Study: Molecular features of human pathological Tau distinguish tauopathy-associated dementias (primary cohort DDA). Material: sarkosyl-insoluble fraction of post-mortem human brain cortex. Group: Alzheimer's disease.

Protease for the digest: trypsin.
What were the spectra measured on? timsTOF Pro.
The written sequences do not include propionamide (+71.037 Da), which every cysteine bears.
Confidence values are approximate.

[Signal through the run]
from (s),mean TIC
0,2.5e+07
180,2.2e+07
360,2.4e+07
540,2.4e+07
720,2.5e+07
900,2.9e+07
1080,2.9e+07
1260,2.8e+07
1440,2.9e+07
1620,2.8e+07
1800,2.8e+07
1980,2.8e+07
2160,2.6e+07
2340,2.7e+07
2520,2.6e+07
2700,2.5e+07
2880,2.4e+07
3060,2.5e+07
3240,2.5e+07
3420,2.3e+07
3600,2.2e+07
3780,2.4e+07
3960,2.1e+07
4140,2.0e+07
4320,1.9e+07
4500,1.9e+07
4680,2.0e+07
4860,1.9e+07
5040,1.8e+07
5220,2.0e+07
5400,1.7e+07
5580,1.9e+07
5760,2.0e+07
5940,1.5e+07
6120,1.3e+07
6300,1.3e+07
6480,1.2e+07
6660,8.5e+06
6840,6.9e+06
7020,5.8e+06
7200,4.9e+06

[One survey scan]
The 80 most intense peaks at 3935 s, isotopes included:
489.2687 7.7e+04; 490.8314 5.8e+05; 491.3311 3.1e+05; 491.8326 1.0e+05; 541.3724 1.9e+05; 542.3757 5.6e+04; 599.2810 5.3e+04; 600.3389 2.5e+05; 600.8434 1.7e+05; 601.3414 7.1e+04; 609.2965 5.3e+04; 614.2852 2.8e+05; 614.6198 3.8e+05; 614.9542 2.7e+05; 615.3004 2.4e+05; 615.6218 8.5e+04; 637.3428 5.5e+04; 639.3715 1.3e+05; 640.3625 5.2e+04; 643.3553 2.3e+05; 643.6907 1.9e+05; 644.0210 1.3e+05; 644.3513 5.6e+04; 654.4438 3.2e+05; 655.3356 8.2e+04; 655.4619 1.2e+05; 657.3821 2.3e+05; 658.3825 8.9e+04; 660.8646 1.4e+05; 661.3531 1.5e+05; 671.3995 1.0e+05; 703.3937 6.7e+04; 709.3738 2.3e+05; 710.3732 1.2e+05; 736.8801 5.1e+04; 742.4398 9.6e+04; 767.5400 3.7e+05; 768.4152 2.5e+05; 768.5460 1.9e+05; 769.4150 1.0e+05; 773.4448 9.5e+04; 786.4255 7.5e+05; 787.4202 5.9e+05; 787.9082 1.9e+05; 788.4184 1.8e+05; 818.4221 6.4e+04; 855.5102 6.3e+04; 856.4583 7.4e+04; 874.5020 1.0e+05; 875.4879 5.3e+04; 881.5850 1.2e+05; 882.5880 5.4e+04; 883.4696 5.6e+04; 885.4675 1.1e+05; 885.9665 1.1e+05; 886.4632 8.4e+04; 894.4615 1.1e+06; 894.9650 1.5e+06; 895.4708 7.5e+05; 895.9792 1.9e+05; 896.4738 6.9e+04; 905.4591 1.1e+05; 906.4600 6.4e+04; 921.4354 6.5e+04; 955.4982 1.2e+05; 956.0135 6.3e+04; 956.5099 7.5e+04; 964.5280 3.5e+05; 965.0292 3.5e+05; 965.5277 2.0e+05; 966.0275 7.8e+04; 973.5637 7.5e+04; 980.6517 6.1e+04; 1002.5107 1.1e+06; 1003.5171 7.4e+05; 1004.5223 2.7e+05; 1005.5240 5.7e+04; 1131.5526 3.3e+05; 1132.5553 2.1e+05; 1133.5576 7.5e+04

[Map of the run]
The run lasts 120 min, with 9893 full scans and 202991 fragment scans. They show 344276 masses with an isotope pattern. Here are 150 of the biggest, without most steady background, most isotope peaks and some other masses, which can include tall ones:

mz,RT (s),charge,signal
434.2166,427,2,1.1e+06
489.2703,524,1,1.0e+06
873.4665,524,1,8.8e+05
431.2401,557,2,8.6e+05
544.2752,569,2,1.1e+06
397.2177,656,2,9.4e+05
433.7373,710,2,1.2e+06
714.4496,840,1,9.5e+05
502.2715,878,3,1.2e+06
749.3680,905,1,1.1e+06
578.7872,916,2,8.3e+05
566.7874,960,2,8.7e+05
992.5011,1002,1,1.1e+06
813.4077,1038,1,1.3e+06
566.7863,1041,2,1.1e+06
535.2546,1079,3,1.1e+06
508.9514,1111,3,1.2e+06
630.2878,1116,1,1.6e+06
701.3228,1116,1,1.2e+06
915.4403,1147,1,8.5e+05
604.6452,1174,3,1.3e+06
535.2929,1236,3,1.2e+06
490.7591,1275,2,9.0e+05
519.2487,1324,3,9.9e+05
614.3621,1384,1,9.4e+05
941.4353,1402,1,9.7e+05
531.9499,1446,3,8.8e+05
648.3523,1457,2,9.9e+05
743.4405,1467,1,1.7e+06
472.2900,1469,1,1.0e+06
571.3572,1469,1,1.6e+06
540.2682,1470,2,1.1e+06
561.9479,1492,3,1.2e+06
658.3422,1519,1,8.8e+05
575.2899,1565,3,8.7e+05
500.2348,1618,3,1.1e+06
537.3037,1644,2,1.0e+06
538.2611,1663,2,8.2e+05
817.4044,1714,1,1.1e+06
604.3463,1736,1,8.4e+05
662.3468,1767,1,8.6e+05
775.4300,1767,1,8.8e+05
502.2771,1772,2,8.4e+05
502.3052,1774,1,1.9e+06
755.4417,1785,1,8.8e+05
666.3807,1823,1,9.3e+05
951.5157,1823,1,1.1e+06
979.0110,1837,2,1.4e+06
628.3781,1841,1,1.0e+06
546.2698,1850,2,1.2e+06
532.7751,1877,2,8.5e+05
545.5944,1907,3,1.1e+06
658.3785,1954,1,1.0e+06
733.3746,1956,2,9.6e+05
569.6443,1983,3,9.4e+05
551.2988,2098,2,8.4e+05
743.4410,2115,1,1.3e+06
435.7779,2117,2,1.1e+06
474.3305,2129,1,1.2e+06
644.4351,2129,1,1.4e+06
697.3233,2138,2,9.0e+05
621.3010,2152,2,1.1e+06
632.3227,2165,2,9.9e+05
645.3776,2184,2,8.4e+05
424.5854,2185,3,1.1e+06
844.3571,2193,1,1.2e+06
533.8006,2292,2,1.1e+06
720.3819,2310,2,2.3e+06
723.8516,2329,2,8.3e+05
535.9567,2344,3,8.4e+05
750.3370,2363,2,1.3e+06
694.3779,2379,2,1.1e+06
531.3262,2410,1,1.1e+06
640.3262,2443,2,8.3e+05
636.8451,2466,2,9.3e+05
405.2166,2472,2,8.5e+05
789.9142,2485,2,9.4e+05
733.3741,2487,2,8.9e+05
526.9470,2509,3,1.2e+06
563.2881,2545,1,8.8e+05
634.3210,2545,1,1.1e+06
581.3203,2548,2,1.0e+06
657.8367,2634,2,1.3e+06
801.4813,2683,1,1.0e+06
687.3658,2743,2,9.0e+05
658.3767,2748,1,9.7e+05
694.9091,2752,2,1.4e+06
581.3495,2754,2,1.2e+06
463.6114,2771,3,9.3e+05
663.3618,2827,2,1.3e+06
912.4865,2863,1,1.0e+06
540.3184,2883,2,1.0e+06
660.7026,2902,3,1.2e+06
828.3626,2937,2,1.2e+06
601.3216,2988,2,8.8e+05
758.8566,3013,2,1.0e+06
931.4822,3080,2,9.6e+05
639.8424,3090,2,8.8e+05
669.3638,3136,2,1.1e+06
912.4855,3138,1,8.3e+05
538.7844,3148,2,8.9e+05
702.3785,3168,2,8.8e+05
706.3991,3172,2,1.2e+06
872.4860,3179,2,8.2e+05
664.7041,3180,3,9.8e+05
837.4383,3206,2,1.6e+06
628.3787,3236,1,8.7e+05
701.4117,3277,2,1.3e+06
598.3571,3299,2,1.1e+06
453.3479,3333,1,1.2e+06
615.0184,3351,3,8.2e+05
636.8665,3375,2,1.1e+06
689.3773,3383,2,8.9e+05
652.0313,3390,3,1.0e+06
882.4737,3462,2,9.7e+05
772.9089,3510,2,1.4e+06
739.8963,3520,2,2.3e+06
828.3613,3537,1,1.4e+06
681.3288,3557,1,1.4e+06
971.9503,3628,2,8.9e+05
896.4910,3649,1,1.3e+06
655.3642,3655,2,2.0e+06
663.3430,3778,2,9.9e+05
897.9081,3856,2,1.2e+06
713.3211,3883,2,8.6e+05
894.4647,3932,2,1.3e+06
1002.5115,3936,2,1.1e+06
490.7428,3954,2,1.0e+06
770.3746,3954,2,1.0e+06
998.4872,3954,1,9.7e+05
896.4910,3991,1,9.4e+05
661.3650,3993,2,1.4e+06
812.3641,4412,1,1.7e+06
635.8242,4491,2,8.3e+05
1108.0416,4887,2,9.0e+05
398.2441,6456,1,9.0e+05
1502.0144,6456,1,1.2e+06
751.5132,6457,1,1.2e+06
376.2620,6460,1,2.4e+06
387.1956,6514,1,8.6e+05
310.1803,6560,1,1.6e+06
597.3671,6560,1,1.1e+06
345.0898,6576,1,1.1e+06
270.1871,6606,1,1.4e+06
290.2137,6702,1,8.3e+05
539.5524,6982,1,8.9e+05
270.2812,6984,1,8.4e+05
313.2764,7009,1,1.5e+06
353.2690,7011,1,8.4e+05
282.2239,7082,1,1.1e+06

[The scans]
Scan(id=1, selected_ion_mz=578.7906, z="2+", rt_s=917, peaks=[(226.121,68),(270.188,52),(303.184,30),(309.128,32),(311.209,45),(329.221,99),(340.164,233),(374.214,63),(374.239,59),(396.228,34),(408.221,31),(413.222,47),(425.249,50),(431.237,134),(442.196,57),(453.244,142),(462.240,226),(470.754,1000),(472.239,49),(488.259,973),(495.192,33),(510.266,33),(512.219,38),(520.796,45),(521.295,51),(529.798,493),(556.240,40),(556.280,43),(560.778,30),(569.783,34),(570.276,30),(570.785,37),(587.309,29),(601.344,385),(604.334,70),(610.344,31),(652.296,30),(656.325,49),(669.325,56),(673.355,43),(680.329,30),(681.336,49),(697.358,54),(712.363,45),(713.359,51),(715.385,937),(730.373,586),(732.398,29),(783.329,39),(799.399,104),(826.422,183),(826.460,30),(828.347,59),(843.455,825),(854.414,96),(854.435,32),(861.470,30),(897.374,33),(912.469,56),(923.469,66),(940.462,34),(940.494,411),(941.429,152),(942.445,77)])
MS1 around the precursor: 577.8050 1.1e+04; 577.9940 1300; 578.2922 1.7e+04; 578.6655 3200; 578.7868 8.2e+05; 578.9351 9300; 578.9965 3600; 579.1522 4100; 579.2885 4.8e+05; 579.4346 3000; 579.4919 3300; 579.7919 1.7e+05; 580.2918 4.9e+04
Call: SEPQNLGGAAGR [99%]
Labelled peaks:
| m/z | ion |
|---|---|
| 470.754 | y(10)++ |
| 488.259 | y(6) |
| 715.385 | y(8) |
| 843.455 | y(9) |
| 940.494 | y(10) |
| 601.344 | y(7) |
| 340.164 | internal PQN |
| 462.240 | y(10)-NH3++ |
| 826.422 | y(9)-NH3 |
| 431.237 | y(5) |
| 854.414 | b(9) |
| 226.121 | internal PQ |
| 923.469 | y(10)-NH3 |
| 374.214 | y(4) |
| 442.196 | b(4) |
| 669.325 | b(6) |
| 556.240 | b(5) |
| 569.783 | parent-H2O++ |
| 510.266 | internal PQNLG |
| 570.276 | parent-NH3++ |
| 652.296 | b(6)-NH3 |

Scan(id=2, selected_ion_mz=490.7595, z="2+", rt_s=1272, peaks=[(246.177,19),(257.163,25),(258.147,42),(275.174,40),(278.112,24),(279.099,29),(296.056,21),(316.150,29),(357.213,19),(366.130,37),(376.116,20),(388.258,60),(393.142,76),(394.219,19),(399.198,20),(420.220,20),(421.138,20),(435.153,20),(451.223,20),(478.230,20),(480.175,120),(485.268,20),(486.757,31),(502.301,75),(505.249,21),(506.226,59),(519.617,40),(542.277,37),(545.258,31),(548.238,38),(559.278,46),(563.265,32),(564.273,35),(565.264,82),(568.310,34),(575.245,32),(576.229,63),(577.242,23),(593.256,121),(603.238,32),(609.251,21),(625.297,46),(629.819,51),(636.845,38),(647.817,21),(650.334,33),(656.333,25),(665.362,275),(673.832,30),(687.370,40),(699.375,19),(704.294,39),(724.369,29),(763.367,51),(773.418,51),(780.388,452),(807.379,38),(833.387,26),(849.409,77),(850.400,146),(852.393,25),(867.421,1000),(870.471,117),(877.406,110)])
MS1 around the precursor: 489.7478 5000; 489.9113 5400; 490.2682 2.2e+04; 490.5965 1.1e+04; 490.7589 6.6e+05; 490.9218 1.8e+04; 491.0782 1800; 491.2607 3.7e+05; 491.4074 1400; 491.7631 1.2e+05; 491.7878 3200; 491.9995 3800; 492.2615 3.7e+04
Call: LSDYNIQK [99%]
Labelled peaks:
| m/z | ion |
|---|---|
| 867.421 | y(7) |
| 780.388 | y(6) |
| 665.362 | y(5) |
| 850.400 | y(7)-NH3 |
| 593.256 | b(5) |
| 480.175 | internal SDYN |
| 565.264 | a(5) |
| 849.409 | y(7)-H2O |
| 393.142 | internal DYN |
| 502.301 | y(4) |
| 576.229 | b(5)-NH3 |
| 388.258 | y(3) |
| 506.226 | internal DYNI |
| 763.367 | y(6)-NH3 |
| 258.147 | y(2)-NH3 |
| 275.174 | y(2) |
| 366.130 | internal SDY |
| 575.245 | b(5)-H2O |
| 316.150 | b(3) |
| 279.099 | internal DY |
| 257.163 | y(2)-H2O |
| 278.112 | internal YN |
| 485.268 | y(4)-NH3 |

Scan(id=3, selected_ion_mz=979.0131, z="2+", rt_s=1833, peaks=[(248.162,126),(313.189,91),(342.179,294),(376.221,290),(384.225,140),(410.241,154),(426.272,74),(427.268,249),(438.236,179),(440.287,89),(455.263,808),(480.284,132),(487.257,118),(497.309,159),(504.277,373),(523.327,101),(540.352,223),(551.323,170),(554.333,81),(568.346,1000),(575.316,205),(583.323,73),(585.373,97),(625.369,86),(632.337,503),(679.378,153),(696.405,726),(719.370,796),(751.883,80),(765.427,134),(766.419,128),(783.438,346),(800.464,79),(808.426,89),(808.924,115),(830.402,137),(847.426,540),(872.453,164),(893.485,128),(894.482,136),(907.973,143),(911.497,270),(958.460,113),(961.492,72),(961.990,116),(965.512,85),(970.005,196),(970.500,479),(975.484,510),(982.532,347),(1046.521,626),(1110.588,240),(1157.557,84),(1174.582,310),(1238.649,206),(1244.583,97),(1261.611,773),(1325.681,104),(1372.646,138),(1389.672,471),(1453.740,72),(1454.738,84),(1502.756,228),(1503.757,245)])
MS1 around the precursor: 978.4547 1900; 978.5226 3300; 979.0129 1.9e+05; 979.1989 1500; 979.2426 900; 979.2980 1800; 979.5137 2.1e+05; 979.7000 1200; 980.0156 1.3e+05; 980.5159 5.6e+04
Call: AAAQLLQSQAQQSGAQQTK [99%]
Labelled peaks:
| m/z | ion |
|---|---|
| 568.346 | b(6) |
| 455.263 | b(5) |
| 719.370 | y(7) |
| 1261.611 | y(12) |
| 696.405 | b(7) |
| 1046.521 | y(10) |
| 847.426 | y(8) |
| 975.484 | y(9) |
| 632.337 | y(6) |
| 970.500 | parent-NH3++ |
| 1389.672 | y(13) |
| 504.277 | y(4) |
| 982.532 | b(10) |
| 783.438 | b(8) |
| 1174.582 | y(11) |
| 342.179 | b(4) |
| 376.221 | y(3) |
| 911.497 | b(9) |
| 427.268 | a(5) |
| 1503.757 | y(14) M+1 |
| 1110.588 | b(11) |
| 1502.756 | y(14) |
| 540.352 | a(6) |
| 1238.649 | b(12) |
| 575.316 | y(5) |
| 970.005 | parent-H2O++ |
| 438.236 | b(5)-NH3 |
| 551.323 | b(6)-NH3 |
| 872.453 | y(16)++ |
| 679.378 | b(7)-NH3 |
| 907.973 | y(17)++ |
| 384.225 | internal AAQL |
| 1372.646 | y(13)-NH3 |
| 830.402 | y(8)-NH3 |
| 894.482 | b(9)-H2O M+1 |
| 765.427 | b(8)-H2O |
| 893.485 | b(9)-H2O |
| 248.162 | y(2) |
| 487.257 | y(4)-NH3 |
| 808.924 | y(15)++ M+1 |
| 958.460 | y(9)-NH3 |
| 1325.681 | b(13) |
| 1244.583 | y(12)-NH3 |
| 313.189 | internal AQL |
| 808.426 | y(15)++ |
| 965.512 | b(10)-NH3 |
| 1157.557 | y(11)-NH3 |
| 1454.738 | b(15) M+1 |
| 751.883 | y(14)++ |
| 426.272 | internal AQLL |
| 1453.740 | b(15) |

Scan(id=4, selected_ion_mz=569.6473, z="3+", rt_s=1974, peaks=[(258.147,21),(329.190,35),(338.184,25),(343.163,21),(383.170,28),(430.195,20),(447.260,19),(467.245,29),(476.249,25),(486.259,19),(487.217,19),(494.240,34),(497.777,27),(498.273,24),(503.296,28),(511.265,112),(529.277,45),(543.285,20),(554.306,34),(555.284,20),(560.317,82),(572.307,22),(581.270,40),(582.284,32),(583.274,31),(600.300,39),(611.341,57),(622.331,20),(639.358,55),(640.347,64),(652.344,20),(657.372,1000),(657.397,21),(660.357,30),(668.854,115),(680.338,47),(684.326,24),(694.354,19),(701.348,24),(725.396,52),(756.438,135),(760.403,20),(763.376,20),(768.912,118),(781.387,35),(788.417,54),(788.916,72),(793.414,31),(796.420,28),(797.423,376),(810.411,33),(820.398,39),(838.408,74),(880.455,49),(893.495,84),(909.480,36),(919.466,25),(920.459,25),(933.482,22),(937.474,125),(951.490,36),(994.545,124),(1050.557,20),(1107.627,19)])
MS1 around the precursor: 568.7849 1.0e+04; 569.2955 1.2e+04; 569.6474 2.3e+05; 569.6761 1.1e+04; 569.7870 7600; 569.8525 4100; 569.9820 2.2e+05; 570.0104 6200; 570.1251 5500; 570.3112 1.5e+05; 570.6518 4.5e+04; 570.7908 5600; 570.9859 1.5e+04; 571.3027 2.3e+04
Call: IGSLDNITHVPGGGNKK [99%]
Labelled peaks:
| m/z | ion |
|---|---|
| 657.372 | y(7) |
| 797.423 | y(16)++ |
| 756.438 | y(8) |
| 994.545 | y(10) |
| 768.912 | y(15)++ |
| 668.854 | y(13)++ |
| 511.265 | internal PGGGNK |
| 893.495 | y(9) |
| 560.317 | y(6) |
| 788.916 | y(16)-NH3++ |
| 640.347 | y(7)-NH3 |
| 611.341 | y(12)++ |
| 788.417 | y(16)-H2O++ |
| 725.396 | y(14)++ |
| 600.300 | b(6) |
| 951.490 | b(9) |
| 329.190 | y(7)++ |
| 582.284 | b(6)-H2O |
| 583.274 | b(6)-NH3 |
| 467.245 | b(9)-H2O++ |
| 383.170 | internal PGGGN |
| 796.420 | b(8)-H2O |
| 503.296 | y(5) |
| 497.777 | y(10)++ |
| 476.249 | b(9)++ |
| 338.184 | internal THV |
| 572.307 | a(6) |
| 933.482 | b(9)-H2O |
| 258.147 | b(3) |
| 343.163 | internal LDN |
| 1050.557 | b(10) |
| 543.285 | y(6)-NH3 |
| 622.331 | b(13)-H2O++ |
| 430.195 | internal SLDN |
| 760.403 | y(15)-NH3++ |
| 1107.627 | y(11) |
| 486.259 | b(5) |

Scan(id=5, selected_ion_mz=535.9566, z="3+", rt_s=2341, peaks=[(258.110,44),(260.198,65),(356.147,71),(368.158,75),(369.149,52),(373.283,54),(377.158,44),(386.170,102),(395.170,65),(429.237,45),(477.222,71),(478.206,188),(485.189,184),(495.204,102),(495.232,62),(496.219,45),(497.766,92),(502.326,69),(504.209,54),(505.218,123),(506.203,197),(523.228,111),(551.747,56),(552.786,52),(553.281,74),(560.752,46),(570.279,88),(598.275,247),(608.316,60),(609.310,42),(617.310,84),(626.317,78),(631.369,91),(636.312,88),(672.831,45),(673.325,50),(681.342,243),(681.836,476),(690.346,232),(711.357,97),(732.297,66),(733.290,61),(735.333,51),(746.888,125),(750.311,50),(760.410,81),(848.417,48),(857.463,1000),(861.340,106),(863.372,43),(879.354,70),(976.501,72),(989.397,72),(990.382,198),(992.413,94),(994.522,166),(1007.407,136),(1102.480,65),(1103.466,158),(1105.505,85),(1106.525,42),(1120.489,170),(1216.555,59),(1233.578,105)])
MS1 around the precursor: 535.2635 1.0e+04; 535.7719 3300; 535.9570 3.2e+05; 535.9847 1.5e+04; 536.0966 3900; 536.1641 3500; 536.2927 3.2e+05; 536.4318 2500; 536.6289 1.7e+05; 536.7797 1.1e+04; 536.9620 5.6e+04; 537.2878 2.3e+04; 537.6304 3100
Call: LIQEQHPEEELIK [99%]
Labelled peaks:
| m/z | ion |
|---|---|
| 857.463 | y(7) |
| 681.836 | y(11)-NH3++ |
| 598.275 | internal PEEEL |
| 681.342 | y(11)-H2O++ |
| 690.346 | y(11)++ |
| 485.189 | internal PEEE |
| 994.522 | y(8) |
| 746.888 | y(12)++ |
| 523.228 | internal QEQH |
| 1233.578 | b(10) |
| 386.170 | internal QEQ |
| 711.357 | internal PEEELI |
| 497.766 | y(8)++ |
| 631.369 | y(5) |
| 617.310 | y(10)-H2O++ |
| 760.410 | y(6) |
| 626.317 | y(10)++ |
| 368.158 | internal QEQ-H2O |
| 553.281 | y(9)-NH3++ |
| 356.147 | internal PEE |
| 502.326 | y(4) |
| 260.198 | y(2) |
| 395.170 | internal EQH |
| 1216.555 | b(10)-NH3 |
| 373.283 | y(3) |
| 552.786 | y(9)-H2O++ |
| 429.237 | y(7)++ |
| 377.158 | internal EQH-H2O |
| 258.110 | internal QE |

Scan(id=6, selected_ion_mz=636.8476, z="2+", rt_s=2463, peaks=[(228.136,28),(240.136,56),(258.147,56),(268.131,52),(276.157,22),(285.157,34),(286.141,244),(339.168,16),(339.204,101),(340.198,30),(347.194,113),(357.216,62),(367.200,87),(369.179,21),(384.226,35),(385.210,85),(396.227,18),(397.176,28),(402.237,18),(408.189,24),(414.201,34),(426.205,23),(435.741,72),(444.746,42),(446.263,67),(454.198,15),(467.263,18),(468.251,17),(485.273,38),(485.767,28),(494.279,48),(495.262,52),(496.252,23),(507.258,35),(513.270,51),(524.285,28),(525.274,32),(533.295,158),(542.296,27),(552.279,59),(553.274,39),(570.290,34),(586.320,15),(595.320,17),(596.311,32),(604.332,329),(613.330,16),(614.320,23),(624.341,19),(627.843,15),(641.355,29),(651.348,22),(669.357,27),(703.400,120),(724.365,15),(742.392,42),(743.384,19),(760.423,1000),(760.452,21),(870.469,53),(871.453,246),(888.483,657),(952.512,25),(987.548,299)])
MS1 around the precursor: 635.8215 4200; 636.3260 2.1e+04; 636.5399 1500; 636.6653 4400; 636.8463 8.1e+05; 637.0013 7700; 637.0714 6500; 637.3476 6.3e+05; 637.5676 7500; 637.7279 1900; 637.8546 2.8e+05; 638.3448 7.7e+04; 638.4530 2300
Call: EGVVQGVASVAEK [99%]
Labelled peaks:
| m/z | ion |
|---|---|
| 760.423 | y(8) |
| 888.483 | y(9) |
| 604.332 | y(6) |
| 987.548 | y(10) |
| 871.453 | y(9)-NH3 |
| 286.141 | b(3) |
| 533.295 | y(5) |
| 703.400 | y(7) |
| 347.194 | y(3) |
| 367.200 | b(4)-H2O |
| 385.210 | b(4) |
| 435.741 | y(9)-H2O++ |
| 446.263 | y(4) |
| 357.216 | a(4) |
| 552.279 | b(6)-H2O |
| 258.147 | a(3) |
| 870.469 | y(9)-H2O |
| 495.262 | b(5)-H2O |
| 268.131 | b(3)-H2O |
| 513.270 | b(5) |
| 494.279 | y(10)++ |
| 444.746 | y(9)++ |
| 485.273 | y(10)-H2O++ |
| 384.226 | internal GVVQ |
| 285.157 | internal VQG |
| 570.290 | b(6) |
| 485.767 | y(10)-NH3++ |
| 228.136 | internal VQ |
| 542.296 | a(6) |
| 669.357 | b(7) |
| 276.157 | y(2) |
| 651.348 | b(7)-H2O |
| 627.843 | parent-H2O++ |
| 586.320 | y(6)-H2O |

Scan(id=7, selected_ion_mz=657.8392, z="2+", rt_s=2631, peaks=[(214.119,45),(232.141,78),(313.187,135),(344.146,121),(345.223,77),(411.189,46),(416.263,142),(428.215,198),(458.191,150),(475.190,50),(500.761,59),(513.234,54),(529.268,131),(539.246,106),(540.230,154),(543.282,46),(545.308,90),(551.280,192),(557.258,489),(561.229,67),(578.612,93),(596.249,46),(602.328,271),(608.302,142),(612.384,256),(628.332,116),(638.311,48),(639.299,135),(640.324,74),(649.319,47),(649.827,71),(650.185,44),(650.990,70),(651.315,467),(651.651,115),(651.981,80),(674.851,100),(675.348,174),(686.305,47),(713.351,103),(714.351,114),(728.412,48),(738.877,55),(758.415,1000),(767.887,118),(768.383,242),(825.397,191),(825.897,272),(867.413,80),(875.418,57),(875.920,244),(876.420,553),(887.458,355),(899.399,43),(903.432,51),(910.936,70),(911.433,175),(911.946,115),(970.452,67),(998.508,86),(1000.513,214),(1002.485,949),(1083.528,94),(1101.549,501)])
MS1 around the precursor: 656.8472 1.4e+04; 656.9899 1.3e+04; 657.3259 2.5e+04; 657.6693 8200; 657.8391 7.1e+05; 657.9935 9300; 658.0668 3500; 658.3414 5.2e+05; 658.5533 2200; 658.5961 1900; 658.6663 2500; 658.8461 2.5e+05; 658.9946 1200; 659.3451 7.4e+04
Call: VNVDEVGGEALGR [99%]
Labelled peaks:
| m/z | ion |
|---|---|
| 758.415 | y(8) |
| 1002.485 | y(10) |
| 1101.549 | y(11) |
| 557.258 | b(5) |
| 887.458 | y(9) |
| 602.328 | y(6) |
| 428.215 | b(4) |
| 551.280 | y(11)++ |
| 540.230 | b(5)-NH3 |
| 458.191 | internal NVDE |
| 608.302 | y(12)++ |
| 416.263 | y(4) |
| 313.187 | b(3) |
| 639.299 | b(6)-NH3 |
| 344.146 | internal VDE |
| 539.246 | b(5)-H2O |
| 713.351 | b(7) |
| 1083.528 | b(11) |
| 545.308 | y(5) |
| 232.141 | y(2) |
| 345.223 | y(3) |
| 649.827 | parent-NH3++ M+1 |
| 970.452 | b(10) |
| 638.311 | b(6)-H2O |
| 649.319 | parent-NH3++ |
| 411.189 | b(4)-NH3 |
| 214.119 | b(2) |
| 899.399 | b(9) |

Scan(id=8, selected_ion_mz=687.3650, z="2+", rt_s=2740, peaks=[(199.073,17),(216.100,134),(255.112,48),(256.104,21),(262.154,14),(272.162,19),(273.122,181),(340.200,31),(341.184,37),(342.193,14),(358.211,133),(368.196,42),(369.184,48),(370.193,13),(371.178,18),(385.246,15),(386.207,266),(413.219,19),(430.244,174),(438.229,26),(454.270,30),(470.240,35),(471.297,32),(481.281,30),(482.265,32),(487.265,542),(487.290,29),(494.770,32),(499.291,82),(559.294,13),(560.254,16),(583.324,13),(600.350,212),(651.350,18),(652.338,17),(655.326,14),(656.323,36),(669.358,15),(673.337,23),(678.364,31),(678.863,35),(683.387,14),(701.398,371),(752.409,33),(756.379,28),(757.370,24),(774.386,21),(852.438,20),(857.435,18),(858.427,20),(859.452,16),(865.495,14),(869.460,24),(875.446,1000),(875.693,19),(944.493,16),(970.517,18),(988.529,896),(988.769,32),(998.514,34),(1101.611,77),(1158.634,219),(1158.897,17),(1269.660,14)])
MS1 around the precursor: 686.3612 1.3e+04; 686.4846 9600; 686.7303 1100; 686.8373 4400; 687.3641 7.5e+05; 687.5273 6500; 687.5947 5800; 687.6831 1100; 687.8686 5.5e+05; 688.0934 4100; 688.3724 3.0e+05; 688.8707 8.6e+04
Call: NTGIICTIGPASR [99%]
Labelled peaks:
| m/z | ion |
|---|---|
| 875.446 | y(8) |
| 988.529 | y(9) |
| 487.265 | y(5) |
| 701.398 | y(7) |
| 386.207 | b(4) |
| 1158.634 | y(11) |
| 600.350 | y(6) |
| 273.122 | b(3) |
| 430.244 | y(4) |
| 216.100 | b(2) |
| 358.211 | a(4) |
| 499.291 | b(5) |
| 1101.611 | y(10) |
| 369.184 | b(4)-NH3 |
| 255.112 | b(3)-H2O |
| 368.196 | b(4)-H2O |
| 678.863 | parent-H2O++ M+1 |
| 470.240 | y(5)-NH3 |
| 482.265 | b(5)-NH3 |
| 494.770 | y(9)++ |
| 471.297 | a(5) |
| 678.364 | parent-H2O++ |
| 481.281 | b(5)-H2O |
| 756.379 | b(7)-H2O |
| 438.229 | y(8)++ |
| 869.460 | b(8)-H2O |
| 673.337 | b(6) |
| 774.386 | b(7) |
| 858.427 | y(8)-NH3 |
| 272.162 | internal TGI |
| 413.219 | y(4)-NH3 |
| 857.435 | y(8)-H2O |
| 970.517 | y(9)-H2O |
| 199.073 | b(2)-NH3 |
| 944.493 | b(9) |
| 385.246 | internal TGII |
| 262.154 | y(2) |
| 683.387 | y(7)-H2O |
| 655.326 | b(6)-H2O |
| 583.324 | y(6)-NH3 |

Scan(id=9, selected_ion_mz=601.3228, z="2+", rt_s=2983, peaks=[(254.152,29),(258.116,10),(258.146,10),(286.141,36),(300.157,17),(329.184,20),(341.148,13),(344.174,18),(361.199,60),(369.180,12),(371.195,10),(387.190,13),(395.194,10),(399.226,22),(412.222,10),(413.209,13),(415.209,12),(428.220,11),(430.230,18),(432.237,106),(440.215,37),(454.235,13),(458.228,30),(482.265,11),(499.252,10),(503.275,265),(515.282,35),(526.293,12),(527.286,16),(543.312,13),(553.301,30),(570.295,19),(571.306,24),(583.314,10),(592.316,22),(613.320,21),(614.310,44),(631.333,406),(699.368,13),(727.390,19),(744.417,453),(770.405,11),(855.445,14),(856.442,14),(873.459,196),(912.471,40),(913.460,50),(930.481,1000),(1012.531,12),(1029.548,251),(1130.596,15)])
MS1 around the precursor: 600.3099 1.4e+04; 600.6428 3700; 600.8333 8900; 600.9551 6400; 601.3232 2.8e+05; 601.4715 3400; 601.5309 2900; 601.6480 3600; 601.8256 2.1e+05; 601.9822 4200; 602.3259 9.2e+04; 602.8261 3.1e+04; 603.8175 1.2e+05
Call: ATVGELQAAWR [99%]
Labelled peaks:
| m/z | ion |
|---|---|
| 930.481 | y(8) |
| 744.417 | y(6) |
| 631.333 | y(5) |
| 503.275 | y(4) |
| 1029.548 | y(9) |
| 873.459 | y(7) |
| 432.237 | y(3) |
| 361.199 | y(2) |
| 913.460 | y(8)-NH3 |
| 614.310 | y(5)-NH3 |
| 912.471 | y(8)-H2O |
| 440.215 | b(5)-H2O |
| 286.141 | internal VGE |
| 515.282 | y(9)++ |
| 458.228 | b(5) |
| 553.301 | b(6)-H2O |
| 254.152 | b(3)-H2O |
| 571.306 | b(6) |
| 592.316 | parent-H2O++ |
| 399.226 | internal VGEL |
| 329.184 | b(4) |
| 727.390 | y(6)-NH3 |
| 344.174 | y(2)-NH3 |
| 430.230 | a(5) |
| 300.157 | internal GEL |
| 1130.596 | y(10) |
| 856.442 | y(7)-NH3 |
| 855.445 | y(7)-H2O |
| 699.368 | b(7) |
| 543.312 | a(6) |
| 387.190 | internal TVGE |
| 1012.531 | y(9)-NH3 |
| 415.209 | y(3)-NH3 |
| 770.405 | b(8) |
| 258.146 | internal TVG |
| 371.195 | internal ELQ |

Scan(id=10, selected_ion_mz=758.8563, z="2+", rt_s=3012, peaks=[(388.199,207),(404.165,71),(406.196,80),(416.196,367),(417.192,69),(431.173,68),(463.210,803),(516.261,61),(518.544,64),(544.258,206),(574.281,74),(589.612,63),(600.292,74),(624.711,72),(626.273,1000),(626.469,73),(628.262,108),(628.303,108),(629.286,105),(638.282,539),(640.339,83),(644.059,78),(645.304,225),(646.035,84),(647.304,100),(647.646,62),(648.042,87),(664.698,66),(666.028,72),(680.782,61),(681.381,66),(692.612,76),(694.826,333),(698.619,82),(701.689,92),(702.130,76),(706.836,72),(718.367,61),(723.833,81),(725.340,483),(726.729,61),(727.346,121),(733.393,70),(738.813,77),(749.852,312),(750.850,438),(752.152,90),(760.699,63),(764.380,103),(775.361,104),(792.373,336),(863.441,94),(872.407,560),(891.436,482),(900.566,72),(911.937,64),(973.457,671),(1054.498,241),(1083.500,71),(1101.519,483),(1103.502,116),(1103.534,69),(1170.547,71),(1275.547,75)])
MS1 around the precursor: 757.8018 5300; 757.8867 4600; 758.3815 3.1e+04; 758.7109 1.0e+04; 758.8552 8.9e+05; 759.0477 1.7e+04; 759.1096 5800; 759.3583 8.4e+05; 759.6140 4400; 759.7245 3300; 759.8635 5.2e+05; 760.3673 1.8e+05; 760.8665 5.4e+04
Call: YIGEYVDGRMEGK [60%]
Labelled peaks:
| m/z | ion |
|---|---|
| 626.273 | b(5) |
| 463.210 | b(4) |
| 725.340 | b(6) |
| 891.436 | y(8) |
| 792.373 | y(7) |
| 749.852 | parent-H2O++ |
| 1054.498 | y(9) |
| 417.192 | internal RME |

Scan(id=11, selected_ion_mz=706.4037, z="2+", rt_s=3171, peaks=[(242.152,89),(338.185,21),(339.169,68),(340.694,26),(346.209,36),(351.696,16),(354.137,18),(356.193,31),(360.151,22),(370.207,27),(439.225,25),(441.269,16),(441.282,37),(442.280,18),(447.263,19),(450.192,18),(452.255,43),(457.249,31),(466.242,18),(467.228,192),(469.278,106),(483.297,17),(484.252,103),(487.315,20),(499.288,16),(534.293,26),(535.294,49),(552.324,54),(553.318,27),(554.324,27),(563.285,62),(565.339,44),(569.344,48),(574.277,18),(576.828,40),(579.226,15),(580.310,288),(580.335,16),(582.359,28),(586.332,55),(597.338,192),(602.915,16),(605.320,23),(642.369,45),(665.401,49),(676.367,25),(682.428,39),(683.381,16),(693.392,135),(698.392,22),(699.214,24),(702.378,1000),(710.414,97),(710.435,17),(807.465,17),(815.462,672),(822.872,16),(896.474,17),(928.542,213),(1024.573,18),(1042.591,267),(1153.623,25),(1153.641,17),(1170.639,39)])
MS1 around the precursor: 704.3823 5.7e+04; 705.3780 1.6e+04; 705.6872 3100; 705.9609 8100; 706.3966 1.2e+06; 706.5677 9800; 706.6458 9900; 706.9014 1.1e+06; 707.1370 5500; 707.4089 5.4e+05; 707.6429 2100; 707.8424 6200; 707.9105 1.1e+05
Call: GALQNIIPASTGAAK [99%]
Labelled peaks:
| m/z | ion |
|---|---|
| 702.378 | y(8) |
| 815.462 | y(9) |
| 580.310 | b(6)-NH3 |
| 1042.591 | y(11) |
| 928.542 | y(10) |
| 597.338 | b(6) |
| 467.228 | b(5)-NH3 |
| 693.392 | b(7)-NH3 |
| 469.278 | internal LQNI |
| 484.252 | b(5) |
| 710.414 | b(7) |
| 242.152 | b(3) |
| 569.344 | a(6) |
| 642.369 | y(13)++ |
| 576.828 | y(12)-H2O++ |
| 682.428 | a(7) |
| 1170.639 | y(12) |
| 346.209 | y(4) |
| 356.193 | internal LQN |
| 370.207 | b(4) |
| 534.293 | y(6) |
| 1153.623 | y(12)-NH3 |
| 605.320 | y(7) |
| 447.263 | y(5) |
| 1024.573 | y(11)-H2O |
| 466.242 | b(5)-H2O |
| 807.465 | b(8) |
| 351.696 | y(8)++ |

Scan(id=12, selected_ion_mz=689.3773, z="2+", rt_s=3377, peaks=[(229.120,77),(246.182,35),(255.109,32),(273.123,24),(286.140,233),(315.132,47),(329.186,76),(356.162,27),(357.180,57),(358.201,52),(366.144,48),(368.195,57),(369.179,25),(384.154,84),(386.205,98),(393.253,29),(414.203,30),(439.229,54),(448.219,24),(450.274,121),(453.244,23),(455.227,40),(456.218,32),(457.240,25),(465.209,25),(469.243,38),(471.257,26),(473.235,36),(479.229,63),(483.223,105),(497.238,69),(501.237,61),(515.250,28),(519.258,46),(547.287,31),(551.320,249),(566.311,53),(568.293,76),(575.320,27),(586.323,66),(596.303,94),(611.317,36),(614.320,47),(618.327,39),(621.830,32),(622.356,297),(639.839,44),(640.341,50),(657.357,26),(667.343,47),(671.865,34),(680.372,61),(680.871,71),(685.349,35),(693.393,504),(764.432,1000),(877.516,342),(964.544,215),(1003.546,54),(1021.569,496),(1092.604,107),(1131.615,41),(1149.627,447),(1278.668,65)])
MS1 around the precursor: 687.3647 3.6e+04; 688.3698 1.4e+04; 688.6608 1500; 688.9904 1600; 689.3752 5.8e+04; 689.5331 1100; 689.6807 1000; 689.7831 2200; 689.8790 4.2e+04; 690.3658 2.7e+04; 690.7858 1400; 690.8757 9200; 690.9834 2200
Call: VEGAGSIAAATGFVK [99%]
Labelled peaks:
| m/z | ion |
|---|---|
| 764.432 | y(8) |
| 693.393 | y(7) |
| 1021.569 | y(11) |
| 1149.627 | y(13) |
| 877.516 | y(9) |
| 622.356 | y(6) |
| 551.320 | y(5) |
| 286.140 | b(3) |
| 964.544 | y(10) |
| 450.274 | y(4) |
| 1092.604 | y(12) |
| 483.223 | b(6)-H2O |
| 386.205 | a(5) |
| 596.303 | b(7)-H2O |
| 229.120 | b(2) |
| 680.871 | parent-NH3++ |
| 586.323 | a(7) |
| 1278.668 | y(14) |
| 501.237 | b(6) |
| 680.372 | parent-H2O++ |
| 357.180 | b(4) |
| 1003.546 | y(11)-H2O |
| 566.311 | y(13)-H2O++ |
| 640.341 | y(14)++ M+1 |
| 315.132 | internal EGAG |
| 614.320 | b(7) |
| 667.343 | b(8)-H2O |
| 639.839 | y(14)++ |
| 1131.615 | y(13)-H2O |
| 473.235 | a(6) |
| 685.349 | b(8) |
| 246.182 | y(2) |
| 414.203 | b(5) |
| 393.253 | y(3) |
| 575.320 | y(13)++ |
| 657.357 | a(8) |

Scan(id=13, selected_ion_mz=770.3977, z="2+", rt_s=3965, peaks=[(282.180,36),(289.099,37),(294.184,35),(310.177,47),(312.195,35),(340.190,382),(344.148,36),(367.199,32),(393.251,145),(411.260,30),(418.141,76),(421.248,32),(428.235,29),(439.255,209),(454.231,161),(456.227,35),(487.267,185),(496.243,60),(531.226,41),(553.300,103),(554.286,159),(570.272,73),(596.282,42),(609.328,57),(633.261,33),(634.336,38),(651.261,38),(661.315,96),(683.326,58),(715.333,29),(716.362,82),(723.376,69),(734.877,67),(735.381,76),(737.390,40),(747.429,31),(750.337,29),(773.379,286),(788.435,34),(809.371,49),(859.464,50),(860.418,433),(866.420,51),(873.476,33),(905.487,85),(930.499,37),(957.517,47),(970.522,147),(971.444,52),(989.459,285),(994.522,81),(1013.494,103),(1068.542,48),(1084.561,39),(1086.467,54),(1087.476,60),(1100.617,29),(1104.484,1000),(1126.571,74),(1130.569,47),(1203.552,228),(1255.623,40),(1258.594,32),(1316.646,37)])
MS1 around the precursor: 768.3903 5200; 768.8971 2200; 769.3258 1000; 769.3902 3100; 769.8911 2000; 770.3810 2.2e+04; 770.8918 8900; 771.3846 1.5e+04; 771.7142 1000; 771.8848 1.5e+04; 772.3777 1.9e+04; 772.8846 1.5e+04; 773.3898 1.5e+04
Call: APICNPVLCPWGK [90%]
Labelled peaks:
| m/z | ion |
|---|---|
| 487.267 | y(4) |
| 970.522 | y(8) |
| 661.315 | y(5) |
| 735.381 | y(12)++ M+1 |
| 570.272 | b(5) |
| 734.877 | y(12)++ |
| 1084.561 | y(9) |
| 282.180 | b(3) |
| 456.227 | b(4) |
| 873.476 | y(7) |
| 1258.594 | y(10) |
| 428.235 | a(4) |

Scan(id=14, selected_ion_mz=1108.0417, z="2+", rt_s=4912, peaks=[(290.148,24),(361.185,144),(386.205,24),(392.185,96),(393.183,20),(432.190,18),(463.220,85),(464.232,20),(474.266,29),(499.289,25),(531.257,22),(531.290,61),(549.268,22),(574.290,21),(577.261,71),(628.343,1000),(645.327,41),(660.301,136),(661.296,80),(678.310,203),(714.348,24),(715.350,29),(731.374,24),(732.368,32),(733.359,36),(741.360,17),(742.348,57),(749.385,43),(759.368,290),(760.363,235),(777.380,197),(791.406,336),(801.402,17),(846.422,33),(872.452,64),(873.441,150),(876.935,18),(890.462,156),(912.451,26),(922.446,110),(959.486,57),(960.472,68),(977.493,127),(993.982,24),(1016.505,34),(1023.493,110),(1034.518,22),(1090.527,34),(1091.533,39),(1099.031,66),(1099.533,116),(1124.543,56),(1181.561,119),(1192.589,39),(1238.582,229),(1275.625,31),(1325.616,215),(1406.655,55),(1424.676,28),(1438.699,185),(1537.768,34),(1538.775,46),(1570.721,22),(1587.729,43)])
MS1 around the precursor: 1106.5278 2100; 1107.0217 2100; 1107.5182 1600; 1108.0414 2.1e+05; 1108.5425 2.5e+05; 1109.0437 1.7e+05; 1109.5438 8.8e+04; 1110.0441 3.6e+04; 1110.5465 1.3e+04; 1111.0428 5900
Call: DLYANTVLSGGTTMYPGIADR [99%]
Labelled peaks:
| m/z | ion |
|---|---|
| 628.343 | y(6) |
| 791.406 | y(7) |
| 759.368 | b(7)-H2O |
| 1238.582 | y(12) |
| 1325.616 | y(13) |
| 678.310 | b(6) |
| 777.380 | b(7) |
| 1438.699 | y(14) |
| 890.462 | b(8) |
| 873.441 | b(8)-NH3 |
| 361.185 | y(3) |
| 660.301 | b(6)-H2O |
| 977.493 | b(9) |
| 1181.561 | y(11) |
| 1099.533 | parent-NH3++ |
| 922.446 | y(8) |
| 1023.493 | y(9) |
| 392.185 | b(3) |
| 463.220 | b(4) |
| 577.261 | b(5) |
| 960.472 | b(9)-NH3 |
| 1099.031 | parent-H2O++ |
| 872.452 | b(8)-H2O |
| 531.290 | y(5) |
| 959.486 | b(9)-H2O |
| 1124.543 | y(10) |
| 1406.655 | b(14)-H2O |
| 1538.775 | y(15) M+1 |
| 1587.729 | b(15) |
| 749.385 | a(7) |
| 1091.533 | b(11) |
| 1192.589 | b(12) |
| 1016.505 | b(10)-H2O |
| 1537.768 | y(15) |
| 1275.625 | b(13)-H2O |
| 474.266 | y(4) |
| 1424.676 | b(14) |
| 912.451 | y(18)++ |
| 386.205 | internal ANTV |
| 993.982 | y(19)++ |
| 290.148 | y(2) |
| 1570.721 | b(15)-NH3 |
| 549.268 | a(5) |
| 1034.518 | b(10) |
| 876.935 | y(17)++ |

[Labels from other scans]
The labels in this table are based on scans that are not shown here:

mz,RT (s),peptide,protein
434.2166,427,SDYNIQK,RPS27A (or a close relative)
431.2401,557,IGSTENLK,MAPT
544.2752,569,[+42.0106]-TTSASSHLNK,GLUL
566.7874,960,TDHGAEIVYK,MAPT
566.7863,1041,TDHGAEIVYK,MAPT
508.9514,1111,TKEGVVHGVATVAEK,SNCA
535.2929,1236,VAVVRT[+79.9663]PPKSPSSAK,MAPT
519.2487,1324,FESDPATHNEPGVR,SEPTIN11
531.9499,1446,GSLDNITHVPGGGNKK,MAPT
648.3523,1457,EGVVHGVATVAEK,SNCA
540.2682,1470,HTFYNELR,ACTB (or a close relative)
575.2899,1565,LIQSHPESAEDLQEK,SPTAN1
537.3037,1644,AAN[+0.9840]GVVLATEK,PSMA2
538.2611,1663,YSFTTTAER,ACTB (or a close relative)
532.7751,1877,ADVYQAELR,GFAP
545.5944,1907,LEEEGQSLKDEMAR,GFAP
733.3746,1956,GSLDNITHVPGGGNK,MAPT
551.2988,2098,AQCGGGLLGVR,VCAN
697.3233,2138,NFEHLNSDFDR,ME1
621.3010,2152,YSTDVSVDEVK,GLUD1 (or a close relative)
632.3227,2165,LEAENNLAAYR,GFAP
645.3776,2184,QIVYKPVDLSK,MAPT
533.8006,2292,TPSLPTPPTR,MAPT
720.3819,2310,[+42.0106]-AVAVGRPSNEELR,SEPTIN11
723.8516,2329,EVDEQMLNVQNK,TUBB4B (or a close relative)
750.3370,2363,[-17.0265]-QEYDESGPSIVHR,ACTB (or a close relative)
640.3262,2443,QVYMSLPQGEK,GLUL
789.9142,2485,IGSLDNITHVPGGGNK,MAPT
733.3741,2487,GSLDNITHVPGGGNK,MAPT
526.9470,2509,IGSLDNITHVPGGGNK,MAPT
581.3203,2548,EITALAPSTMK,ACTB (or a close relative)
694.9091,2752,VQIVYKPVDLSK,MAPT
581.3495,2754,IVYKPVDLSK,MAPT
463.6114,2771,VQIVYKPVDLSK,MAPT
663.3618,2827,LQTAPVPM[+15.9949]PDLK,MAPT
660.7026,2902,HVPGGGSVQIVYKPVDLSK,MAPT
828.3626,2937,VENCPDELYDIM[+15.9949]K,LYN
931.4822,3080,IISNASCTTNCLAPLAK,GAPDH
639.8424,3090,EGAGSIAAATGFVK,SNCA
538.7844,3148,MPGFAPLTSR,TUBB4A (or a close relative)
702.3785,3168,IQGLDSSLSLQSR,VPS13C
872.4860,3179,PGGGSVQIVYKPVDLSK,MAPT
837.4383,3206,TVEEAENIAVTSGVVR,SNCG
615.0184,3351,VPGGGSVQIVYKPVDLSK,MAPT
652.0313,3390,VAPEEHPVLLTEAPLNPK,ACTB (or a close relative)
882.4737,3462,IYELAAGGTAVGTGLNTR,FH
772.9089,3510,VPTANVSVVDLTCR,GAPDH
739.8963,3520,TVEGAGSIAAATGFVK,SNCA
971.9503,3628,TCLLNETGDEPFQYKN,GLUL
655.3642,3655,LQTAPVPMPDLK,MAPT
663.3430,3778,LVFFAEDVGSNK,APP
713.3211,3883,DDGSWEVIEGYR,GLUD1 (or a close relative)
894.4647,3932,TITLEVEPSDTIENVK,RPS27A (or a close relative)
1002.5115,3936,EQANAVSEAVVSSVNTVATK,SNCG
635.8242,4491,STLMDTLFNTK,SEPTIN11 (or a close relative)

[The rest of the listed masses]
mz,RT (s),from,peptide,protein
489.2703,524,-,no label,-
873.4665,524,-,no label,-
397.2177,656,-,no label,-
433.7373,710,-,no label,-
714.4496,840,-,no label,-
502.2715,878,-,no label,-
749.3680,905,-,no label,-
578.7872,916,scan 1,SEPQNLGGAAGR,RAB5B
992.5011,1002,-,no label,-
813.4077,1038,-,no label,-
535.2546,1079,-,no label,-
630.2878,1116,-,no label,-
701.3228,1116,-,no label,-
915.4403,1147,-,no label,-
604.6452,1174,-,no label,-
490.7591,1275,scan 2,LSDYNIQK,RPS27A (or a close relative)
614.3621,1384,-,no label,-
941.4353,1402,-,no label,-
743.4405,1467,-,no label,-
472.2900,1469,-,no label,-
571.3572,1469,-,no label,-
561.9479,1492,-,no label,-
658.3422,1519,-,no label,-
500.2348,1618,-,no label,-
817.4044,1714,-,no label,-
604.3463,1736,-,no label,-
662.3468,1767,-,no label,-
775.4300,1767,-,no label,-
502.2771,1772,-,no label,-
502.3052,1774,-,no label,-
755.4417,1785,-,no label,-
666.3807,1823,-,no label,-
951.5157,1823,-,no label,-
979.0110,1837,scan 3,AAAQLLQSQAQQSGAQQTK,SEPTIN11
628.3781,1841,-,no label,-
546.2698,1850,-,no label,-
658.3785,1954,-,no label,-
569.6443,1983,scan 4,IGSLDNITHVPGGGNKK,MAPT
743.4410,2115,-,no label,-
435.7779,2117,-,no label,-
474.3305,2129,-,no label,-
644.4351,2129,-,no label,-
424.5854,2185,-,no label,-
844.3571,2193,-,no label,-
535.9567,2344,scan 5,LIQEQHPEEELIK,SPTAN1
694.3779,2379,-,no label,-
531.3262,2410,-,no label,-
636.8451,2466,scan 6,EGVVQGVASVAEK,SNCB
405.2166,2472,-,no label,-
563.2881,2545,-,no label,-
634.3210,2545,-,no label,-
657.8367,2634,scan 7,VNVDEVGGEALGR,HBB (or a close relative)
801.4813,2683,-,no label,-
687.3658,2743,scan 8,NTGIICTIGPASR,PKM
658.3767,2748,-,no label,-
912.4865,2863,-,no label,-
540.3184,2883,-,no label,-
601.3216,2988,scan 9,ATVGELQAAWR,VCAN
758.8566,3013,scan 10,YIGEYVDGRMEGK (uncertain),"MORN5, if the peptide is right"
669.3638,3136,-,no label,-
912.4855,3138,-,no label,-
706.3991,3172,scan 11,GALQNIIPASTGAAK,GAPDH
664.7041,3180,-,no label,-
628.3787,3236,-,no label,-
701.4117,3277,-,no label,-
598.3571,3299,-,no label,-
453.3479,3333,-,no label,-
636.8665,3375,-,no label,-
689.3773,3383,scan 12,VEGAGSIAAATGFVK,SNCA
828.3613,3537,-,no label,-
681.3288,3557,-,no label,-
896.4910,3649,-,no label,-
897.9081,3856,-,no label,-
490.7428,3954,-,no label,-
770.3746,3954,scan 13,APICNPVLCPWGK,ESD
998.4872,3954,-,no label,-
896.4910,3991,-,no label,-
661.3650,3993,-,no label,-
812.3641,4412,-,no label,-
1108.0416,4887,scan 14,DLYANTVLSGGTTMYPGIADR,ACTB (or a close relative)
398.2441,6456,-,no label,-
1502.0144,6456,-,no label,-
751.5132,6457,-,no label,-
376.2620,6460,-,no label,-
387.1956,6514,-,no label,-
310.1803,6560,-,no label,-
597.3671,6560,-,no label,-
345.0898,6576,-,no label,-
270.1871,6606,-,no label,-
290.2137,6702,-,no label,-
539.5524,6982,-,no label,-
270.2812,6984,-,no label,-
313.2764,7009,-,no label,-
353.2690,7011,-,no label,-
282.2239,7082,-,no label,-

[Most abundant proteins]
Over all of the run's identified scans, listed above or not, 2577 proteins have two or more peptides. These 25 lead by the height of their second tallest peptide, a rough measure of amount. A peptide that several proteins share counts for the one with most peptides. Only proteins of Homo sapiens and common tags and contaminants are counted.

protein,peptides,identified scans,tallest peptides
"Microtubule-associated protein tau (MAPT, P10636)",186,3525,2.0e+06 1.4e+06 1.2e+06
"Septin-11 (SEPTIN11, Q9NVA2)",81,546,2.3e+06 1.4e+06 9.9e+05
"Ubiquitin-ribosomal protein eS31 fusion protein (RPS27A, P62979)",26,408,1.8e+06 1.3e+06 1.1e+06
"Actin, cytoplasmic 1 (ACTB, P60709)",115,1553,1.3e+06 1.2e+06 1.1e+06
"Glyceraldehyde-3-phosphate dehydrogenase (GAPDH, P04406)",79,1011,1.4e+06 1.2e+06 9.6e+05
"Alpha-synuclein (SNCA, P37840)",33,651,2.3e+06 1.2e+06 1.1e+06
"Gamma-synuclein (SNCG, O76070)",50,428,1.6e+06 1.1e+06 8.2e+05
"Glial fibrillary acidic protein (GFAP, P14136)",107,876,1.1e+06 9.9e+05 8.5e+05
"Dihydropyrimidinase-related protein 2 (DPYSL2, Q16555)",45,948,1.3e+06 9.6e+05 9.3e+05
"Glutamine synthetase (GLUL, P15104)",54,432,1.1e+06 8.9e+05 8.3e+05
"Glutamate dehydrogenase 1, mitochondrial (GLUD1, P00367)",105,1013,1.1e+06 8.6e+05 8.1e+05
"Spectrin alpha chain, non-erythrocytic 1 (SPTAN1, Q13813)",394,2390,8.7e+05 8.4e+05 8.1e+05
"Tubulin alpha-1A chain (TUBA1A, Q71U36) (or a close relative)",104,1085,9.6e+05 8.4e+05 8.0e+05
"Pyruvate kinase PKM (PKM, P14618)",82,830,9.0e+05 8.4e+05 7.4e+05
"Versican core protein (VCAN, P13611)",56,318,8.8e+05 8.4e+05 8.1e+05
"L-lactate dehydrogenase B chain (LDHB, P07195)",47,288,9.1e+05 7.7e+05 6.1e+05
"Hemoglobin subunit beta (HBB, P68871)",34,349,1.3e+06 7.4e+05 7.4e+05
"Septin-7 (SEPTIN7, Q16181)",92,800,1.2e+06 7.2e+05 6.3e+05
"2',3'-cyclic-nucleotide 3'-phosphodiesterase (CNP, P09543)",58,308,7.1e+05 7.1e+05 6.0e+05
"Tubulin beta-4A chain (TUBB4A, P04350)",108,745,8.9e+05 6.6e+05 6.0e+05
"Alpha-enolase (ENO1, P06733)",69,656,6.5e+05 6.1e+05 5.8e+05
"Calcium/calmodulin-dependent protein kinase type II subunit alpha (CAMK2A, Q9UQM7)",39,312,6.9e+05 5.9e+05 3.8e+05
"Amyloid-beta precursor protein (APP, P05067)",13,74,9.9e+05 5.8e+05 2.9e+05
"Creatine kinase B-type (CKB, P12277)",59,424,7.0e+05 5.6e+05 4.5e+05
"Tubulin beta-2A chain (TUBB2A, Q13885)",24,191,6.2e+05 5.6e+05 2.1e+05